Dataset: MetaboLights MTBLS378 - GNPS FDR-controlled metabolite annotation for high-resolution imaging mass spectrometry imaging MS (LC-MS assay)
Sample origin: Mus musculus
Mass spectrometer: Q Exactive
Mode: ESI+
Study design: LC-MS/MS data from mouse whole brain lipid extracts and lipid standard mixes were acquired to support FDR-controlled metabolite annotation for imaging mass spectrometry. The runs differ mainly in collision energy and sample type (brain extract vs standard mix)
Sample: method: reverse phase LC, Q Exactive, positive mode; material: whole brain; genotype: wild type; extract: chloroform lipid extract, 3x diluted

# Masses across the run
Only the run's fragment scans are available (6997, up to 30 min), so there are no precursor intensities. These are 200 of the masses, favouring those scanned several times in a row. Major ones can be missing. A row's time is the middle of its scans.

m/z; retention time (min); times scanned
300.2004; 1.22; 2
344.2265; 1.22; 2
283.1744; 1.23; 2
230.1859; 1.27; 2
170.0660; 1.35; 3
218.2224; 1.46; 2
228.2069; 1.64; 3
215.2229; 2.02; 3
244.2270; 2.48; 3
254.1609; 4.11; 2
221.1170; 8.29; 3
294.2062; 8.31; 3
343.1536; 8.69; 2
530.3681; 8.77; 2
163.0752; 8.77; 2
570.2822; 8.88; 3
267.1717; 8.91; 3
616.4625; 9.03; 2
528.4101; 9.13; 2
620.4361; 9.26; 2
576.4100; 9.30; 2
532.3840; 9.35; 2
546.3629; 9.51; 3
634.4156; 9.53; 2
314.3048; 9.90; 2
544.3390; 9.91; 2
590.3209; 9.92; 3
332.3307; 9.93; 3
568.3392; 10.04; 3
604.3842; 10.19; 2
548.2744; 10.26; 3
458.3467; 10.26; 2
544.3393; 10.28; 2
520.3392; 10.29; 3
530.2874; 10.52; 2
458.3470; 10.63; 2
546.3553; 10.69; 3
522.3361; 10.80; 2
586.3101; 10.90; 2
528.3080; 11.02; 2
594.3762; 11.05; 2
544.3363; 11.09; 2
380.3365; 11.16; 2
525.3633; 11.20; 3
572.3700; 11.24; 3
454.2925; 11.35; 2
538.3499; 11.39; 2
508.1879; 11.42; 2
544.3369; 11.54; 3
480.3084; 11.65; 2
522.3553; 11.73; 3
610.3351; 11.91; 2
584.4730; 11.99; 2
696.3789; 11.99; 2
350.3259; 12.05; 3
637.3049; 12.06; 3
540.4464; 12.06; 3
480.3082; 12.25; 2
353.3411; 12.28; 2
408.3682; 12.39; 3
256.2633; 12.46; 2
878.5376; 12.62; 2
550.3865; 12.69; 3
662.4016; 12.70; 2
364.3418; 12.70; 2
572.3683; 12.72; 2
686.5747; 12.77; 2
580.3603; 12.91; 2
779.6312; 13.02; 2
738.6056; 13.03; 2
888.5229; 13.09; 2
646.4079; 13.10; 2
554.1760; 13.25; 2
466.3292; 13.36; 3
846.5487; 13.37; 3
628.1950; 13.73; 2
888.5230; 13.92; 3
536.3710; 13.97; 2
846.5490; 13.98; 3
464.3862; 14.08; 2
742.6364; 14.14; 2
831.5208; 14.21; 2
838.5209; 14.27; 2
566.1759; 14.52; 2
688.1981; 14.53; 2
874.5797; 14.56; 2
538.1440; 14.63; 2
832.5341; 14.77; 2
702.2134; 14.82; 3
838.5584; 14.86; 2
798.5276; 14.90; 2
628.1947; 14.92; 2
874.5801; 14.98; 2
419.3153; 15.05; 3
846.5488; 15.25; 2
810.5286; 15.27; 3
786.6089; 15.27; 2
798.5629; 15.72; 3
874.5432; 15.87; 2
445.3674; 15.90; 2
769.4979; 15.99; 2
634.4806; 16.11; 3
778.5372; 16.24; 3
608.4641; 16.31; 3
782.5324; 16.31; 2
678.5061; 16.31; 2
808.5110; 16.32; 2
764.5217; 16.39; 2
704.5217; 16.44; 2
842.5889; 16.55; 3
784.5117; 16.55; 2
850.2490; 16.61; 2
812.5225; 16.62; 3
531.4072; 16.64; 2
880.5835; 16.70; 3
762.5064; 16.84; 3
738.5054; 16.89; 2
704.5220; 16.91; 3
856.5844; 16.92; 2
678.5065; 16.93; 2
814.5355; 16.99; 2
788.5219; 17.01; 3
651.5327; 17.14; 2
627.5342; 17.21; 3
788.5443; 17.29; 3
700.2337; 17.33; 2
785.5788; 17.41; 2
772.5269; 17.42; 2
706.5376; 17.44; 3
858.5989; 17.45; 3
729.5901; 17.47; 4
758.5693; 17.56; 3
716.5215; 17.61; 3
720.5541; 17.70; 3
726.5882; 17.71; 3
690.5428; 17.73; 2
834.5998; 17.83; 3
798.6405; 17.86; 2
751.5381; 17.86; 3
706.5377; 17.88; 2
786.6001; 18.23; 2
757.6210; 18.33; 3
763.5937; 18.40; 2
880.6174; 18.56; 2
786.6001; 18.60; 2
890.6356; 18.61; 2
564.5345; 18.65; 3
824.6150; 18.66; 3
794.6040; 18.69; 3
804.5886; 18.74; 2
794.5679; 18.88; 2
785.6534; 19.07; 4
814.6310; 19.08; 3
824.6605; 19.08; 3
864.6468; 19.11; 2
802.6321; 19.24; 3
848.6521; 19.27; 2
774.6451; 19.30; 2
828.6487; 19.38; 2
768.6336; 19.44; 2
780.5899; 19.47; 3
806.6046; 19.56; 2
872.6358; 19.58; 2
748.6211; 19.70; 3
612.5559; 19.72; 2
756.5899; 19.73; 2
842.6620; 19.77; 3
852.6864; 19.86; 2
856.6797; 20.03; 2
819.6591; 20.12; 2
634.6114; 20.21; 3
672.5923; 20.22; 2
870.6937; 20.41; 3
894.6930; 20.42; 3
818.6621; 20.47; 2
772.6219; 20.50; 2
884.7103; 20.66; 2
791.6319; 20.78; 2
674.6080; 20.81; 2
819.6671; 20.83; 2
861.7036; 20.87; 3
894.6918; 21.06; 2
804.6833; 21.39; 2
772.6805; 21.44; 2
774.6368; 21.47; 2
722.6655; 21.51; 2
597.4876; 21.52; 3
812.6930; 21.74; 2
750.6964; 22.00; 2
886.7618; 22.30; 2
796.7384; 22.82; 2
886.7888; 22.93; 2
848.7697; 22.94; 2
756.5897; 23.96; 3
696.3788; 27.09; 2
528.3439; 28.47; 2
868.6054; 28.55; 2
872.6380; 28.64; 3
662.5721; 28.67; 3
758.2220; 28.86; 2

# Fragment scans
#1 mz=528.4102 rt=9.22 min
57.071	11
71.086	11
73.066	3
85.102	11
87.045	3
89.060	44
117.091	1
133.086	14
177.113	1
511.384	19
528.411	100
Likely CCCCCCCCCCOCCOCCOCCOCCOCCOCCOCCOCCO or a close isomer (C26H54O9, [M+NH4]+). Likely class: Organooxygen compounds.
Peak formulas, by exact mass: 57.071 = C4H9+; 71.086 = C5H11+; 73.066 = C4H9O+; 85.102 = C6H13+; 87.045 = C4H7O2+; 89.060 = C4H9O2+; 133.086 = C6H13O3+; 528.411 = C26H58NO9+ precursor

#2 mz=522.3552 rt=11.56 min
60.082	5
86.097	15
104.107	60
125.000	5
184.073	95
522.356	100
LPC 18:1, C26H52NO7P, [M+H]+; lysophosphatidylcholine by its class-specific fragments.
Peak formulas, by exact mass: 60.082 = C3H10N+; 86.097 = C5H12N+; 104.107 = C5H14NO+; 125.000 = C2H6O4P+; 522.356 = C26H53NO7P+ precursor

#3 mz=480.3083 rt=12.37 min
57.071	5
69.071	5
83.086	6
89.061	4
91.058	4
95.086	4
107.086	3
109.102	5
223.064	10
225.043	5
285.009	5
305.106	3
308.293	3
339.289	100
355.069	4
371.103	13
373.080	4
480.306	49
[M+H]+ of LPE 18:1, C23H46NO7P (rule-based lipid annotation).
Peak formulas, by exact mass: 57.071 = C4H9+; 69.071 = C5H9+; 83.086 = C6H11+; 89.061 = C4H9O2+; 109.102 = C8H13+; 339.289 = C21H39O3+ (loss of C2H8NO4P); 480.306 = C23H47NO7P+ precursor

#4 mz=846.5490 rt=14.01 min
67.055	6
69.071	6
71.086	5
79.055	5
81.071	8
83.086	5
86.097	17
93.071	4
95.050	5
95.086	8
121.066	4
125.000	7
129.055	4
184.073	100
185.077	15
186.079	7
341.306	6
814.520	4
Probably PC 36:4;O4, C44H80NO12P, as [M+H]+.
Peak formulas, by exact mass: 67.055 = C5H7+; 69.071 = C5H9+; 71.086 = C5H11+; 79.055 = C6H7+; 81.071 = C6H9+; 83.086 = C6H11+; 86.097 = C5H12N+; 93.071 = C7H9+; 95.050 = C6H7O+; 95.086 = C7H11+; 121.066 = C8H9O+; 125.000 = C2H6O4P+; 129.055 = C6H9O3+; 341.306 = C21H41O3+

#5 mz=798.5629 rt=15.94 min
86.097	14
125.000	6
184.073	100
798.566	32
Lipid PC 36:4;O (C44H80NO9P, [M+H]+); chains and positions are not fixed.
Peak formulas, by exact mass: 86.097 = C5H12N+; 125.000 = C2H6O4P+; 798.566 = C44H81NO9P+ precursor

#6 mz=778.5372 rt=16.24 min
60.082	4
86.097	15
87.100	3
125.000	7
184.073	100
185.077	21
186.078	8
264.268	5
Level 3: PC 36:6 | C44H76NO8P | [M+H]+.
Peak formulas, by exact mass: 86.097 = C5H12N+; 125.000 = C2H6O4P+

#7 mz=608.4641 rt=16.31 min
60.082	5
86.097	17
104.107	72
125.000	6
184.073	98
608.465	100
lysophosphatidylcholine; LPC 24:0; C32H66NO7P; [M+H]+.
Peak formulas, by exact mass: 60.082 = C3H10N+; 86.097 = C5H12N+; 104.107 = C5H14NO+; 125.000 = C2H6O4P+; 608.465 = C32H67NO7P+ precursor

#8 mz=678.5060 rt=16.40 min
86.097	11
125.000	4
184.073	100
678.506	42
Fragments are those of a phosphatidylcholine. Mass fits PC 28:0, C36H72NO8P, as [M+H]+.
Peak formulas, by exact mass: 86.097 = C5H12N+; 125.000 = C2H6O4P+; 678.506 = C36H73NO8P+ precursor

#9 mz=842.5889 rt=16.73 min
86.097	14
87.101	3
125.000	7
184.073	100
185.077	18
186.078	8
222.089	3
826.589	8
A weak lead: PC 38:4;O2, C46H84NO10P, [M+H]+.
Peak formulas, by exact mass: 86.097 = C5H12N+; 125.000 = C2H6O4P+

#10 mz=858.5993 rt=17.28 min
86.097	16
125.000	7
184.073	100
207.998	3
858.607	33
Lipid: PC 42:8 (C50H84NO8P, [M+H]+).
Peak formulas, by exact mass: 86.097 = C5H12N+; 125.000 = C2H6O4P+; 858.607 = C50H85NO8P+ precursor

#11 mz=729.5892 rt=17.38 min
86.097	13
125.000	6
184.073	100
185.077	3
[M+H]+ of SM 36:2;O2, C41H81N2O6P (rule-based lipid annotation).
Peak formulas, by exact mass: 86.097 = C5H12N+; 125.000 = C2H6O4P+

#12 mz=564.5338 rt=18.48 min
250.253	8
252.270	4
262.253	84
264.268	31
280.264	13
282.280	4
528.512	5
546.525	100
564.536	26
Lipid: Cer 36:2;O2 (C36H69NO3, [M+H]+).
Peak formulas, by exact mass: 252.270 = C17H34N+; 262.253 = C18H32N+; 280.264 = C18H34NO+; 282.280 = C18H36NO+; 546.525 = C36H68NO2+ (loss of H2O); 564.536 = C36H70NO3+ precursor

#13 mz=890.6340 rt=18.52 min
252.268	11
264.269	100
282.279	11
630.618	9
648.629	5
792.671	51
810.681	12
Probably SHexCer 42:2;O2, C48H91NO11S, as [M+H]+.
Peak formulas, by exact mass: 264.269 = C18H34N+; 630.618 = C42H80NO2+

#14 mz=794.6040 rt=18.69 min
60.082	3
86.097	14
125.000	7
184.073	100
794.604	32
Level 3: PC O-38:5 | C46H84NO7P | [M+H]+.
Peak formulas, by exact mass: 86.097 = C5H12N+; 125.000 = C2H6O4P+; 794.604 = C46H85NO7P+ precursor

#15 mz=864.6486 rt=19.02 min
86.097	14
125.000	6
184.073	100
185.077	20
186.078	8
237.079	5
Lipid: PC 42:5 (C50H90NO8P, [M+H]+).
Peak formulas, by exact mass: 86.097 = C5H12N+; 125.000 = C2H6O4P+

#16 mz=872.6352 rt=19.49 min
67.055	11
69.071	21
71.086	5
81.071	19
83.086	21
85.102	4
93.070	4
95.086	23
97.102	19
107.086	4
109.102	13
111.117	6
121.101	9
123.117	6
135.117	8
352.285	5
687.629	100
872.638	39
Fragments are those of a phosphatidylserine. Mass fits PS 42:2, C48H90NO10P, as [M+H]+.
Peak formulas, by exact mass: 67.055 = C5H7+; 69.071 = C5H9+; 71.086 = C5H11+; 81.071 = C6H9+; 83.086 = C6H11+; 93.070 = C7H9+; 95.086 = C7H11+; 97.102 = C7H13+; 109.102 = C8H13+; 111.117 = C8H15+; 121.101 = C9H13+; 123.117 = C9H15+; 135.117 = C10H15+; 352.285 = C21H38NO3+; 687.629 = C45H83O4+ (loss of C3H8NO6P); 872.638 = C48H91NO10P+ precursor

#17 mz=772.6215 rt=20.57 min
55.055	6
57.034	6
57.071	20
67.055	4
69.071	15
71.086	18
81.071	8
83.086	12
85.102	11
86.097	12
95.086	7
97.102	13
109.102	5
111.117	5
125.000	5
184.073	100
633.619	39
Level 3: PC O-36:2 | C44H86NO7P | [M+H]+.
Peak formulas, by exact mass: 55.055 = C4H7+; 57.034 = C3H5O+; 57.071 = C4H9+; 69.071 = C5H9+; 71.086 = C5H11+; 81.071 = C6H9+; 83.086 = C6H11+; 85.102 = C6H13+; 86.097 = C5H12N+; 95.086 = C7H11+; 97.102 = C7H13+; 109.102 = C8H13+; 111.117 = C8H15+; 125.000 = C2H6O4P+; 633.619 = C42H81O3+ (loss of C2H6NO4P)

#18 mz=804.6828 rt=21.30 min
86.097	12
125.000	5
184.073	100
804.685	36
Lipid: PC O-38:0 (C46H94NO7P, [M+H]+).
Peak formulas, by exact mass: 86.097 = C5H12N+; 125.000 = C2H6O4P+; 804.685 = C46H95NO7P+ precursor

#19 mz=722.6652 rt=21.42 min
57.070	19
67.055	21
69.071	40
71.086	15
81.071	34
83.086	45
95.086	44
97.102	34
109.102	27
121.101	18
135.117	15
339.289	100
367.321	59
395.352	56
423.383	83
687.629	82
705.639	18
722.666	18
Level 3: DG 42:2 | C45H84O5 | [M+NH4]+.
Peak formulas, by exact mass: 57.070 = C4H9+; 67.055 = C5H7+; 69.071 = C5H9+; 71.086 = C5H11+; 81.071 = C6H9+; 83.086 = C6H11+; 95.086 = C7H11+; 97.102 = C7H13+; 109.102 = C8H13+; 121.101 = C9H13+; 135.117 = C10H15+; 367.321 = C23H43O3+; 395.352 = C25H47O3+; 423.383 = C27H51O3+; 687.629 = C45H83O4+ (loss of H2O + NH3); 705.639 = C45H85O5+ (loss of NH3); 722.666 = C45H88NO5+ precursor

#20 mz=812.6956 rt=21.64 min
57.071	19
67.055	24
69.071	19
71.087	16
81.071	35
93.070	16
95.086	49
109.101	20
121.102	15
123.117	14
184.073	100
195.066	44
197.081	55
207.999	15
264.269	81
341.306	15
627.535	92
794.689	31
The fragments point to hexosylceramide: HexCer 18:1;O2/24:0, C48H93NO8, [M+H]+.
Peak formulas, by exact mass: 57.071 = C4H9+; 67.055 = C5H7+; 69.071 = C5H9+; 71.087 = C5H11+; 81.071 = C6H9+; 93.070 = C7H9+; 95.086 = C7H11+; 109.101 = C8H13+; 121.102 = C9H13+; 123.117 = C9H15+; 195.066 = C10H11O4+; 197.081 = C10H13O4+; 264.269 = C18H34N+; 341.306 = C21H41O3+; 794.689 = C48H92NO7+ (loss of H2O)

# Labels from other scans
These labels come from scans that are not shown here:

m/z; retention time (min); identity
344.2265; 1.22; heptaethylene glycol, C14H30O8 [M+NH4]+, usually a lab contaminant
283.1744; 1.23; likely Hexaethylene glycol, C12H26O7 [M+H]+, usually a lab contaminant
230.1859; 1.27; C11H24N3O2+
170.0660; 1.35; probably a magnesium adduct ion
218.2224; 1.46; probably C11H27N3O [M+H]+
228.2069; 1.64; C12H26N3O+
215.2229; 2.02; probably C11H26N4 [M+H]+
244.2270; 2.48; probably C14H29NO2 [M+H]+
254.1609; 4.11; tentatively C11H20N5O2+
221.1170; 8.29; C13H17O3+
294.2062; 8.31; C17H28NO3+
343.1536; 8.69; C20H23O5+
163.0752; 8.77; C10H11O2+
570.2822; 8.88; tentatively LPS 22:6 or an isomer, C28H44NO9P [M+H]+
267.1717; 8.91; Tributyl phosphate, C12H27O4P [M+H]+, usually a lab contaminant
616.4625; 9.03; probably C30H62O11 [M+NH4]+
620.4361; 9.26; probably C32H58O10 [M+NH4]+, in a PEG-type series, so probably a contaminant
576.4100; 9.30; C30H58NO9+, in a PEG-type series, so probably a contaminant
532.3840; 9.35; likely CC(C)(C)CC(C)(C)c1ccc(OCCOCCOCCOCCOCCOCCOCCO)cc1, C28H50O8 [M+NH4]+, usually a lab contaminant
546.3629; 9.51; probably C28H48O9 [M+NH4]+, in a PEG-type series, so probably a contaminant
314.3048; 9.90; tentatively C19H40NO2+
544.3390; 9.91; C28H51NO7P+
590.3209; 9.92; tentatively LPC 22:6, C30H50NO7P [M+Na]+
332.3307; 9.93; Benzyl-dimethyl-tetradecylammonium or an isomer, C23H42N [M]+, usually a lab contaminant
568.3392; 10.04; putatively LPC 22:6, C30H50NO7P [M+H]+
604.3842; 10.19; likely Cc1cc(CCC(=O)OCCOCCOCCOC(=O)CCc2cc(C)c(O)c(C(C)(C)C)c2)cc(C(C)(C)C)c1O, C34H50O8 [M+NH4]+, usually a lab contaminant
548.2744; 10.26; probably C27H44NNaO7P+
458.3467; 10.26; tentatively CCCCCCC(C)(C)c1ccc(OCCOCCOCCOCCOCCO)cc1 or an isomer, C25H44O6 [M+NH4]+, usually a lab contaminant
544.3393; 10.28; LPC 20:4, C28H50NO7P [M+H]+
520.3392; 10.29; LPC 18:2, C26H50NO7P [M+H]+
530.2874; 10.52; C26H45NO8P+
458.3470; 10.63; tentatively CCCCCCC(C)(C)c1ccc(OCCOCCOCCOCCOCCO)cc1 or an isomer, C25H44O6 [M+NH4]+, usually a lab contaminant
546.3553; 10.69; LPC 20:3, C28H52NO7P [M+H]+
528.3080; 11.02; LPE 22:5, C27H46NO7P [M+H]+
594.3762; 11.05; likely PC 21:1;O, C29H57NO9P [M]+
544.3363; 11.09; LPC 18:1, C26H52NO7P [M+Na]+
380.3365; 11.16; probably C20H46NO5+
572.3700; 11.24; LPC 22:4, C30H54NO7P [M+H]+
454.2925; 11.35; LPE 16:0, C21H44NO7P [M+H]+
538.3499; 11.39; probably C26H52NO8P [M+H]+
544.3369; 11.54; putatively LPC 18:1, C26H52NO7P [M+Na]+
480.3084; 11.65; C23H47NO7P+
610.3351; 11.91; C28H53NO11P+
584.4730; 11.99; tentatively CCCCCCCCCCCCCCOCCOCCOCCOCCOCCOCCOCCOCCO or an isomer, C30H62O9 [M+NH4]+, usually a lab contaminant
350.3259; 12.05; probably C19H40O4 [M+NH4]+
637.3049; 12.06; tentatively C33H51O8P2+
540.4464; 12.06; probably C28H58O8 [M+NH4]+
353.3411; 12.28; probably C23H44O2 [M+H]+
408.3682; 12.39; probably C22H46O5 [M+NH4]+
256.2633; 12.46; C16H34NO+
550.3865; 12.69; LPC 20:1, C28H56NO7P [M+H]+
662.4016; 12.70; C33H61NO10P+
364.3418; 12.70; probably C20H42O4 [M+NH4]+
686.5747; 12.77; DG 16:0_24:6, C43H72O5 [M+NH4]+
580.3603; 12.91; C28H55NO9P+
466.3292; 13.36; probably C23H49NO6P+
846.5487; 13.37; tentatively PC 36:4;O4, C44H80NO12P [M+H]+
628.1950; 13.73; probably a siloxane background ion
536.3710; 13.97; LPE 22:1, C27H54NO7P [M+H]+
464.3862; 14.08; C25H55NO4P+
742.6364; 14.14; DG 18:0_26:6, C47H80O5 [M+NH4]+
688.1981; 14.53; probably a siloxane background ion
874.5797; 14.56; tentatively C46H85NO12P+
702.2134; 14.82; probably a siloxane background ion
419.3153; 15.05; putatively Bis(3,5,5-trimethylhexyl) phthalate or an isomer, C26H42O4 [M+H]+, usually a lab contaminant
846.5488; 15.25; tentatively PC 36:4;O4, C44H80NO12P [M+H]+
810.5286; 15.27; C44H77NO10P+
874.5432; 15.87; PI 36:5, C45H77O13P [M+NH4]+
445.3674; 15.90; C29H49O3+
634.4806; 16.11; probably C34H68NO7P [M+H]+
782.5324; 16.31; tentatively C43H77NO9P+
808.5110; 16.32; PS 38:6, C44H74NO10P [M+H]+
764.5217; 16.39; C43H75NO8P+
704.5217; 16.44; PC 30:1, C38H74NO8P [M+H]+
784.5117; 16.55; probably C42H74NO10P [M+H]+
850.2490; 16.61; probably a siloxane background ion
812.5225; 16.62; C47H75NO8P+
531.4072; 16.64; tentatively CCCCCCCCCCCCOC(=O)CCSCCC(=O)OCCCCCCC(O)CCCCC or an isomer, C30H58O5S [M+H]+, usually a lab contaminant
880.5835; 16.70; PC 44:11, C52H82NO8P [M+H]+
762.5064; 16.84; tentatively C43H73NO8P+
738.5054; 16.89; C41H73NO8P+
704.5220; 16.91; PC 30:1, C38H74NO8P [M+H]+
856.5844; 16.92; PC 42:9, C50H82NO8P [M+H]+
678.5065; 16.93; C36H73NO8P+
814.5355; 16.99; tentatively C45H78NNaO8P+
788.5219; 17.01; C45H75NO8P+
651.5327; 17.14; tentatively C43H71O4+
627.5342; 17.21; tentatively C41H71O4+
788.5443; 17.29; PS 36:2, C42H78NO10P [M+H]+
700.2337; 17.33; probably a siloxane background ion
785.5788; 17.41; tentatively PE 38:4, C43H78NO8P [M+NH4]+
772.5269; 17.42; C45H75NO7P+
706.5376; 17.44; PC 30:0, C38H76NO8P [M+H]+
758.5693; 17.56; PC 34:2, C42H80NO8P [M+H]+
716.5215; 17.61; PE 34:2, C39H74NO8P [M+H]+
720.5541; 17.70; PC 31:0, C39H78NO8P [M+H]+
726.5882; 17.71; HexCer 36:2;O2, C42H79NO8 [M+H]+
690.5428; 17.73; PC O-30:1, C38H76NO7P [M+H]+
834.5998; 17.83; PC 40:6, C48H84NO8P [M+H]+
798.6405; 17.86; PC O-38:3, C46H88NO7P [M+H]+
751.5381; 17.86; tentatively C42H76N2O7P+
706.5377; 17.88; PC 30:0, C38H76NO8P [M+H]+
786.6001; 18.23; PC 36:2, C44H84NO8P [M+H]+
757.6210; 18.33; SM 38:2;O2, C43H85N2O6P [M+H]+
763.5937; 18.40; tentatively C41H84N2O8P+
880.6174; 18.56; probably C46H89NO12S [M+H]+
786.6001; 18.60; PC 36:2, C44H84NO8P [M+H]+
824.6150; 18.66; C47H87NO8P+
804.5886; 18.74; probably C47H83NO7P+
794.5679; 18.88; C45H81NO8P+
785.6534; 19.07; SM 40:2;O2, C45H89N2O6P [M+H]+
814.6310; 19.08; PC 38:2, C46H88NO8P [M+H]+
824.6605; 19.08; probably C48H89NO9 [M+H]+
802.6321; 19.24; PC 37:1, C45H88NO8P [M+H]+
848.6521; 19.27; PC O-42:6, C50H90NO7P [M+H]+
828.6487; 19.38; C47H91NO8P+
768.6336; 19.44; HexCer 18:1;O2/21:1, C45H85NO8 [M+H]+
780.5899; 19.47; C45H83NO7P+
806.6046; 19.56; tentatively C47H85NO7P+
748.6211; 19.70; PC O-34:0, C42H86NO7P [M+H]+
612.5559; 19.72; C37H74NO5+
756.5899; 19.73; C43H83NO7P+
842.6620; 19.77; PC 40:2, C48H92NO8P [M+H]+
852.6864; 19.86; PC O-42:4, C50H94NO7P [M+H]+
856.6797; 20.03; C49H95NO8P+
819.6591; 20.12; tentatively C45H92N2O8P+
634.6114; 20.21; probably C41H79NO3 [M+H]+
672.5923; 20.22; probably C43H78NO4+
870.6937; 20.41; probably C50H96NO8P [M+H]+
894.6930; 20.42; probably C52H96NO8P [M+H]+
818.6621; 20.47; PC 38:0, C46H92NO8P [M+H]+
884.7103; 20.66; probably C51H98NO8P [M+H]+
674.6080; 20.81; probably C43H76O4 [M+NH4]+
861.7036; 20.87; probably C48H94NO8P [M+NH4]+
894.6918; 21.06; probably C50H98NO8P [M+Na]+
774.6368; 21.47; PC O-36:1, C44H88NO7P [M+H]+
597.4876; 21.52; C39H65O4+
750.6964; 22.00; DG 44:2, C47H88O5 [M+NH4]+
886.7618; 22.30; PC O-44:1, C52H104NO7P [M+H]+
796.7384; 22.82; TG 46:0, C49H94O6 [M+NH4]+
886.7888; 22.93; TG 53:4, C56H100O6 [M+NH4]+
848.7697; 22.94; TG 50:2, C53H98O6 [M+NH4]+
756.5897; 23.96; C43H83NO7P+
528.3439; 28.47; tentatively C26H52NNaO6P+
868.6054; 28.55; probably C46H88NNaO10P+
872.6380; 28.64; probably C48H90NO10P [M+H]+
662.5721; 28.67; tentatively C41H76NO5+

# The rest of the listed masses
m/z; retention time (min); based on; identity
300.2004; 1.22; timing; probably [M+NH4]+ of the molecule that gives 283.1744 (likely Hexaethylene glycol), usually a lab contaminant
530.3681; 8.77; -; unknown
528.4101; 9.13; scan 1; likely CCCCCCCCCCOCCOCCOCCOCCOCCOCCOCCOCCO or an isomer, C26H54O9 [M+NH4]+, usually a lab contaminant
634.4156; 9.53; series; probably an ethoxylated polymer, one of a series with steps of C2H4O
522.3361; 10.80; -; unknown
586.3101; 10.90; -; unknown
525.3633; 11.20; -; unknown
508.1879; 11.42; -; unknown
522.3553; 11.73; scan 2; LPC 18:1, C26H52NO7P [M+H]+
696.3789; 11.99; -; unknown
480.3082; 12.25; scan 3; LPE 18:1, C23H46NO7P [M+H]+
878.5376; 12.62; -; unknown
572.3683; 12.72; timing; probably [M+Na]+ of the molecule that gives 550.3865 (LPC 20:1)
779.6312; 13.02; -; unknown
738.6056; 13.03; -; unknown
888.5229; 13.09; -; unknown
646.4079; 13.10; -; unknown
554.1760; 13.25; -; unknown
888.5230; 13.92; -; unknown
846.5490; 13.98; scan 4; likely PC 36:4;O4, C44H80NO12P [M+H]+
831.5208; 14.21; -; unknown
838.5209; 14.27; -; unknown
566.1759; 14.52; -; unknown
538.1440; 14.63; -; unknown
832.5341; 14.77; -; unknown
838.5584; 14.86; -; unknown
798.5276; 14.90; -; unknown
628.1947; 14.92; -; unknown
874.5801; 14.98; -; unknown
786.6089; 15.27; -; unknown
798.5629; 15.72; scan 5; PC 36:4;O, C44H80NO9P [M+H]+
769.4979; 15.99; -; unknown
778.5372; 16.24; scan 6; PC 36:6, C44H76NO8P [M+H]+
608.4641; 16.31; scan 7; LPC 24:0, C32H66NO7P [M+H]+
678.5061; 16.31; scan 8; PC 28:0, C36H72NO8P [M+H]+
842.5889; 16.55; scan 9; tentatively PC 38:4;O2, C46H84NO10P [M+H]+
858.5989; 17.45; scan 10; PC 42:8, C50H84NO8P [M+H]+
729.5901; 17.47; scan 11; SM 36:2;O2, C41H81N2O6P [M+H]+
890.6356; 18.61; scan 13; likely SHexCer 42:2;O2, C48H91NO11S [M+H]+
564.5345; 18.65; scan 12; Cer 36:2;O2, C36H69NO3 [M+H]+
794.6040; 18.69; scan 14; PC O-38:5, C46H84NO7P [M+H]+
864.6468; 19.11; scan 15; PC 42:5, C50H90NO8P [M+H]+
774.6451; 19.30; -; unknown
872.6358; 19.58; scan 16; PS 42:2, C48H90NO10P [M+H]+
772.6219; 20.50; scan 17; PC O-36:2, C44H86NO7P [M+H]+
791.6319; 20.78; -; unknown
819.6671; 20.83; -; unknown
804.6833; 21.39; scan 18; PC O-38:0, C46H94NO7P [M+H]+
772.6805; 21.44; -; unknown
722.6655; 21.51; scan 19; DG 42:2, C45H84O5 [M+NH4]+
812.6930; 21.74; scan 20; HexCer 18:1;O2/24:0, C48H93NO8 [M+H]+
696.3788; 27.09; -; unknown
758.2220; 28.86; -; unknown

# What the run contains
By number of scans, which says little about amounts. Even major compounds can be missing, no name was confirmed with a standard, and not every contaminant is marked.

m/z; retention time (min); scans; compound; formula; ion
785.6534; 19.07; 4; SM 40:2;O2; C45H89N2O6P; [M+H]+
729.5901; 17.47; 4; SM 36:2;O2; C41H81N2O6P; [M+H]+
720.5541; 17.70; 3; PC 31:0; C39H78NO8P; [M+H]+
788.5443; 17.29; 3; PS 36:2; C42H78NO10P; [M+H]+
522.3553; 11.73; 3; LPC 18:1; C26H52NO7P; [M+H]+
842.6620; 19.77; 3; PC 40:2; C48H92NO8P; [M+H]+
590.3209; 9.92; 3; tentatively LPC 22:6; C30H50NO7P; [M+Na]+
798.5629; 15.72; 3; PC 36:4;O; C44H80NO9P; [M+H]+
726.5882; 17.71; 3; HexCer 36:2;O2; C42H79NO8; [M+H]+
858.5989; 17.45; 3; PC 42:8; C50H84NO8P; [M+H]+
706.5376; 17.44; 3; PC 30:0; C38H76NO8P; [M+H]+
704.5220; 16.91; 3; PC 30:1; C38H74NO8P; [M+H]+
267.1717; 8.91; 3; Tributyl phosphate, usually a lab contaminant; C12H27O4P; [M+H]+
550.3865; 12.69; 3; LPC 20:1; C28H56NO7P; [M+H]+
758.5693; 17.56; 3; PC 34:2; C42H80NO8P; [M+H]+
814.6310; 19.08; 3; PC 38:2; C46H88NO8P; [M+H]+
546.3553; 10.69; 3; LPC 20:3; C28H52NO7P; [M+H]+
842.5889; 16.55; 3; tentatively PC 38:4;O2; C46H84NO10P; [M+H]+
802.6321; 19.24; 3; PC 37:1; C45H88NO8P; [M+H]+
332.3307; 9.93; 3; Benzyl-dimethyl-tetradecylammonium or an isomer, usually a lab contaminant; C23H42N; [M]+
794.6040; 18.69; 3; PC O-38:5; C46H84NO7P; [M+H]+
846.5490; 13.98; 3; likely PC 36:4;O4; C44H80NO12P; [M+H]+
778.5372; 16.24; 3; PC 36:6; C44H76NO8P; [M+H]+
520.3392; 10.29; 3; LPC 18:2; C26H50NO7P; [M+H]+
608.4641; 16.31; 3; LPC 24:0; C32H66NO7P; [M+H]+
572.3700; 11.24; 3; LPC 22:4; C30H54NO7P; [M+H]+
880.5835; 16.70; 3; PC 44:11; C52H82NO8P; [M+H]+
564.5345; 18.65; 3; Cer 36:2;O2; C36H69NO3; [M+H]+
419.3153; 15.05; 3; putatively Bis(3,5,5-trimethylhexyl) phthalate or an isomer, usually a lab contaminant; C26H42O4; [M+H]+
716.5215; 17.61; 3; PE 34:2; C39H74NO8P; [M+H]+
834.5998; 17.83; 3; PC 40:6; C48H84NO8P; [M+H]+
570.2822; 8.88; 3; tentatively LPS 22:6 or an isomer; C28H44NO9P; [M+H]+
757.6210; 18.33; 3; SM 38:2;O2; C43H85N2O6P; [M+H]+
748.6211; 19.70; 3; PC O-34:0; C42H86NO7P; [M+H]+
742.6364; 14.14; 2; DG 18:0_26:6; C47H80O5; [M+NH4]+
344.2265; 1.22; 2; heptaethylene glycol, usually a lab contaminant; C14H30O8; [M+NH4]+
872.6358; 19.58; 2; PS 42:2; C48H90NO10P; [M+H]+
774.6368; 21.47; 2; PC O-36:1; C44H88NO7P; [M+H]+
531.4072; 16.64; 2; tentatively CCCCCCCCCCCCOC(=O)CCSCCC(=O)OCCCCCCC(O)CCCCC or an isomer, usually a lab contaminant; C30H58O5S; [M+H]+
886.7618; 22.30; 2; PC O-44:1; C52H104NO7P; [M+H]+
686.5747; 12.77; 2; DG 16:0_24:6; C43H72O5; [M+NH4]+
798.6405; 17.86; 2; PC O-38:3; C46H88NO7P; [M+H]+
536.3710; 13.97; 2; LPE 22:1; C27H54NO7P; [M+H]+
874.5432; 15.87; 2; PI 36:5; C45H77O13P; [M+NH4]+
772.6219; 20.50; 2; PC O-36:2; C44H86NO7P; [M+H]+
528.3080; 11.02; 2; LPE 22:5; C27H46NO7P; [M+H]+
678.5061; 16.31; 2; PC 28:0; C36H72NO8P; [M+H]+
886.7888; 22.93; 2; TG 53:4; C56H100O6; [M+NH4]+
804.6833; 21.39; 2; PC O-38:0; C46H94NO7P; [M+H]+
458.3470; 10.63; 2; tentatively CCCCCCC(C)(C)c1ccc(OCCOCCOCCOCCOCCO)cc1 or an isomer, usually a lab contaminant; C25H44O6; [M+NH4]+
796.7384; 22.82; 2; TG 46:0; C49H94O6; [M+NH4]+
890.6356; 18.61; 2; likely SHexCer 42:2;O2; C48H91NO11S; [M+H]+
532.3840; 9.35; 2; likely CC(C)(C)CC(C)(C)c1ccc(OCCOCCOCCOCCOCCOCCOCCO)cc1, usually a lab contaminant; C28H50O8; [M+NH4]+
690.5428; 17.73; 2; PC O-30:1; C38H76NO7P; [M+H]+
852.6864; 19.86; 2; PC O-42:4; C50H94NO7P; [M+H]+
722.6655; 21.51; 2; DG 42:2; C45H84O5; [M+NH4]+
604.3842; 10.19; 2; likely Cc1cc(CCC(=O)OCCOCCOCCOC(=O)CCc2cc(C)c(O)c(C(C)(C)C)c2)cc(C(C)(C)C)c1O, usually a lab contaminant; C34H50O8; [M+NH4]+
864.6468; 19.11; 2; PC 42:5; C50H90NO8P; [M+H]+
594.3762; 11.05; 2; likely PC 21:1;O; C29H57NO9P; [M]+
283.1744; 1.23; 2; likely Hexaethylene glycol, usually a lab contaminant; C12H26O7; [M+H]+
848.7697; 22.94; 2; TG 50:2; C53H98O6; [M+NH4]+
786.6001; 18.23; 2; PC 36:2; C44H84NO8P; [M+H]+
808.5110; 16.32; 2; PS 38:6; C44H74NO10P; [M+H]+
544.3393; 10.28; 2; LPC 20:4; C28H50NO7P; [M+H]+
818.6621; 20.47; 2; PC 38:0; C46H92NO8P; [M+H]+
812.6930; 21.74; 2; HexCer 18:1;O2/24:0; C48H93NO8; [M+H]+
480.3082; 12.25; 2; LPE 18:1; C23H46NO7P; [M+H]+
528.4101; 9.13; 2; likely CCCCCCCCCCOCCOCCOCCOCCOCCOCCOCCOCCO or an isomer, usually a lab contaminant; C26H54O9; [M+NH4]+
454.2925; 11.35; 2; LPE 16:0; C21H44NO7P; [M+H]+
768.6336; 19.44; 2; HexCer 18:1;O2/21:1; C45H85NO8; [M+H]+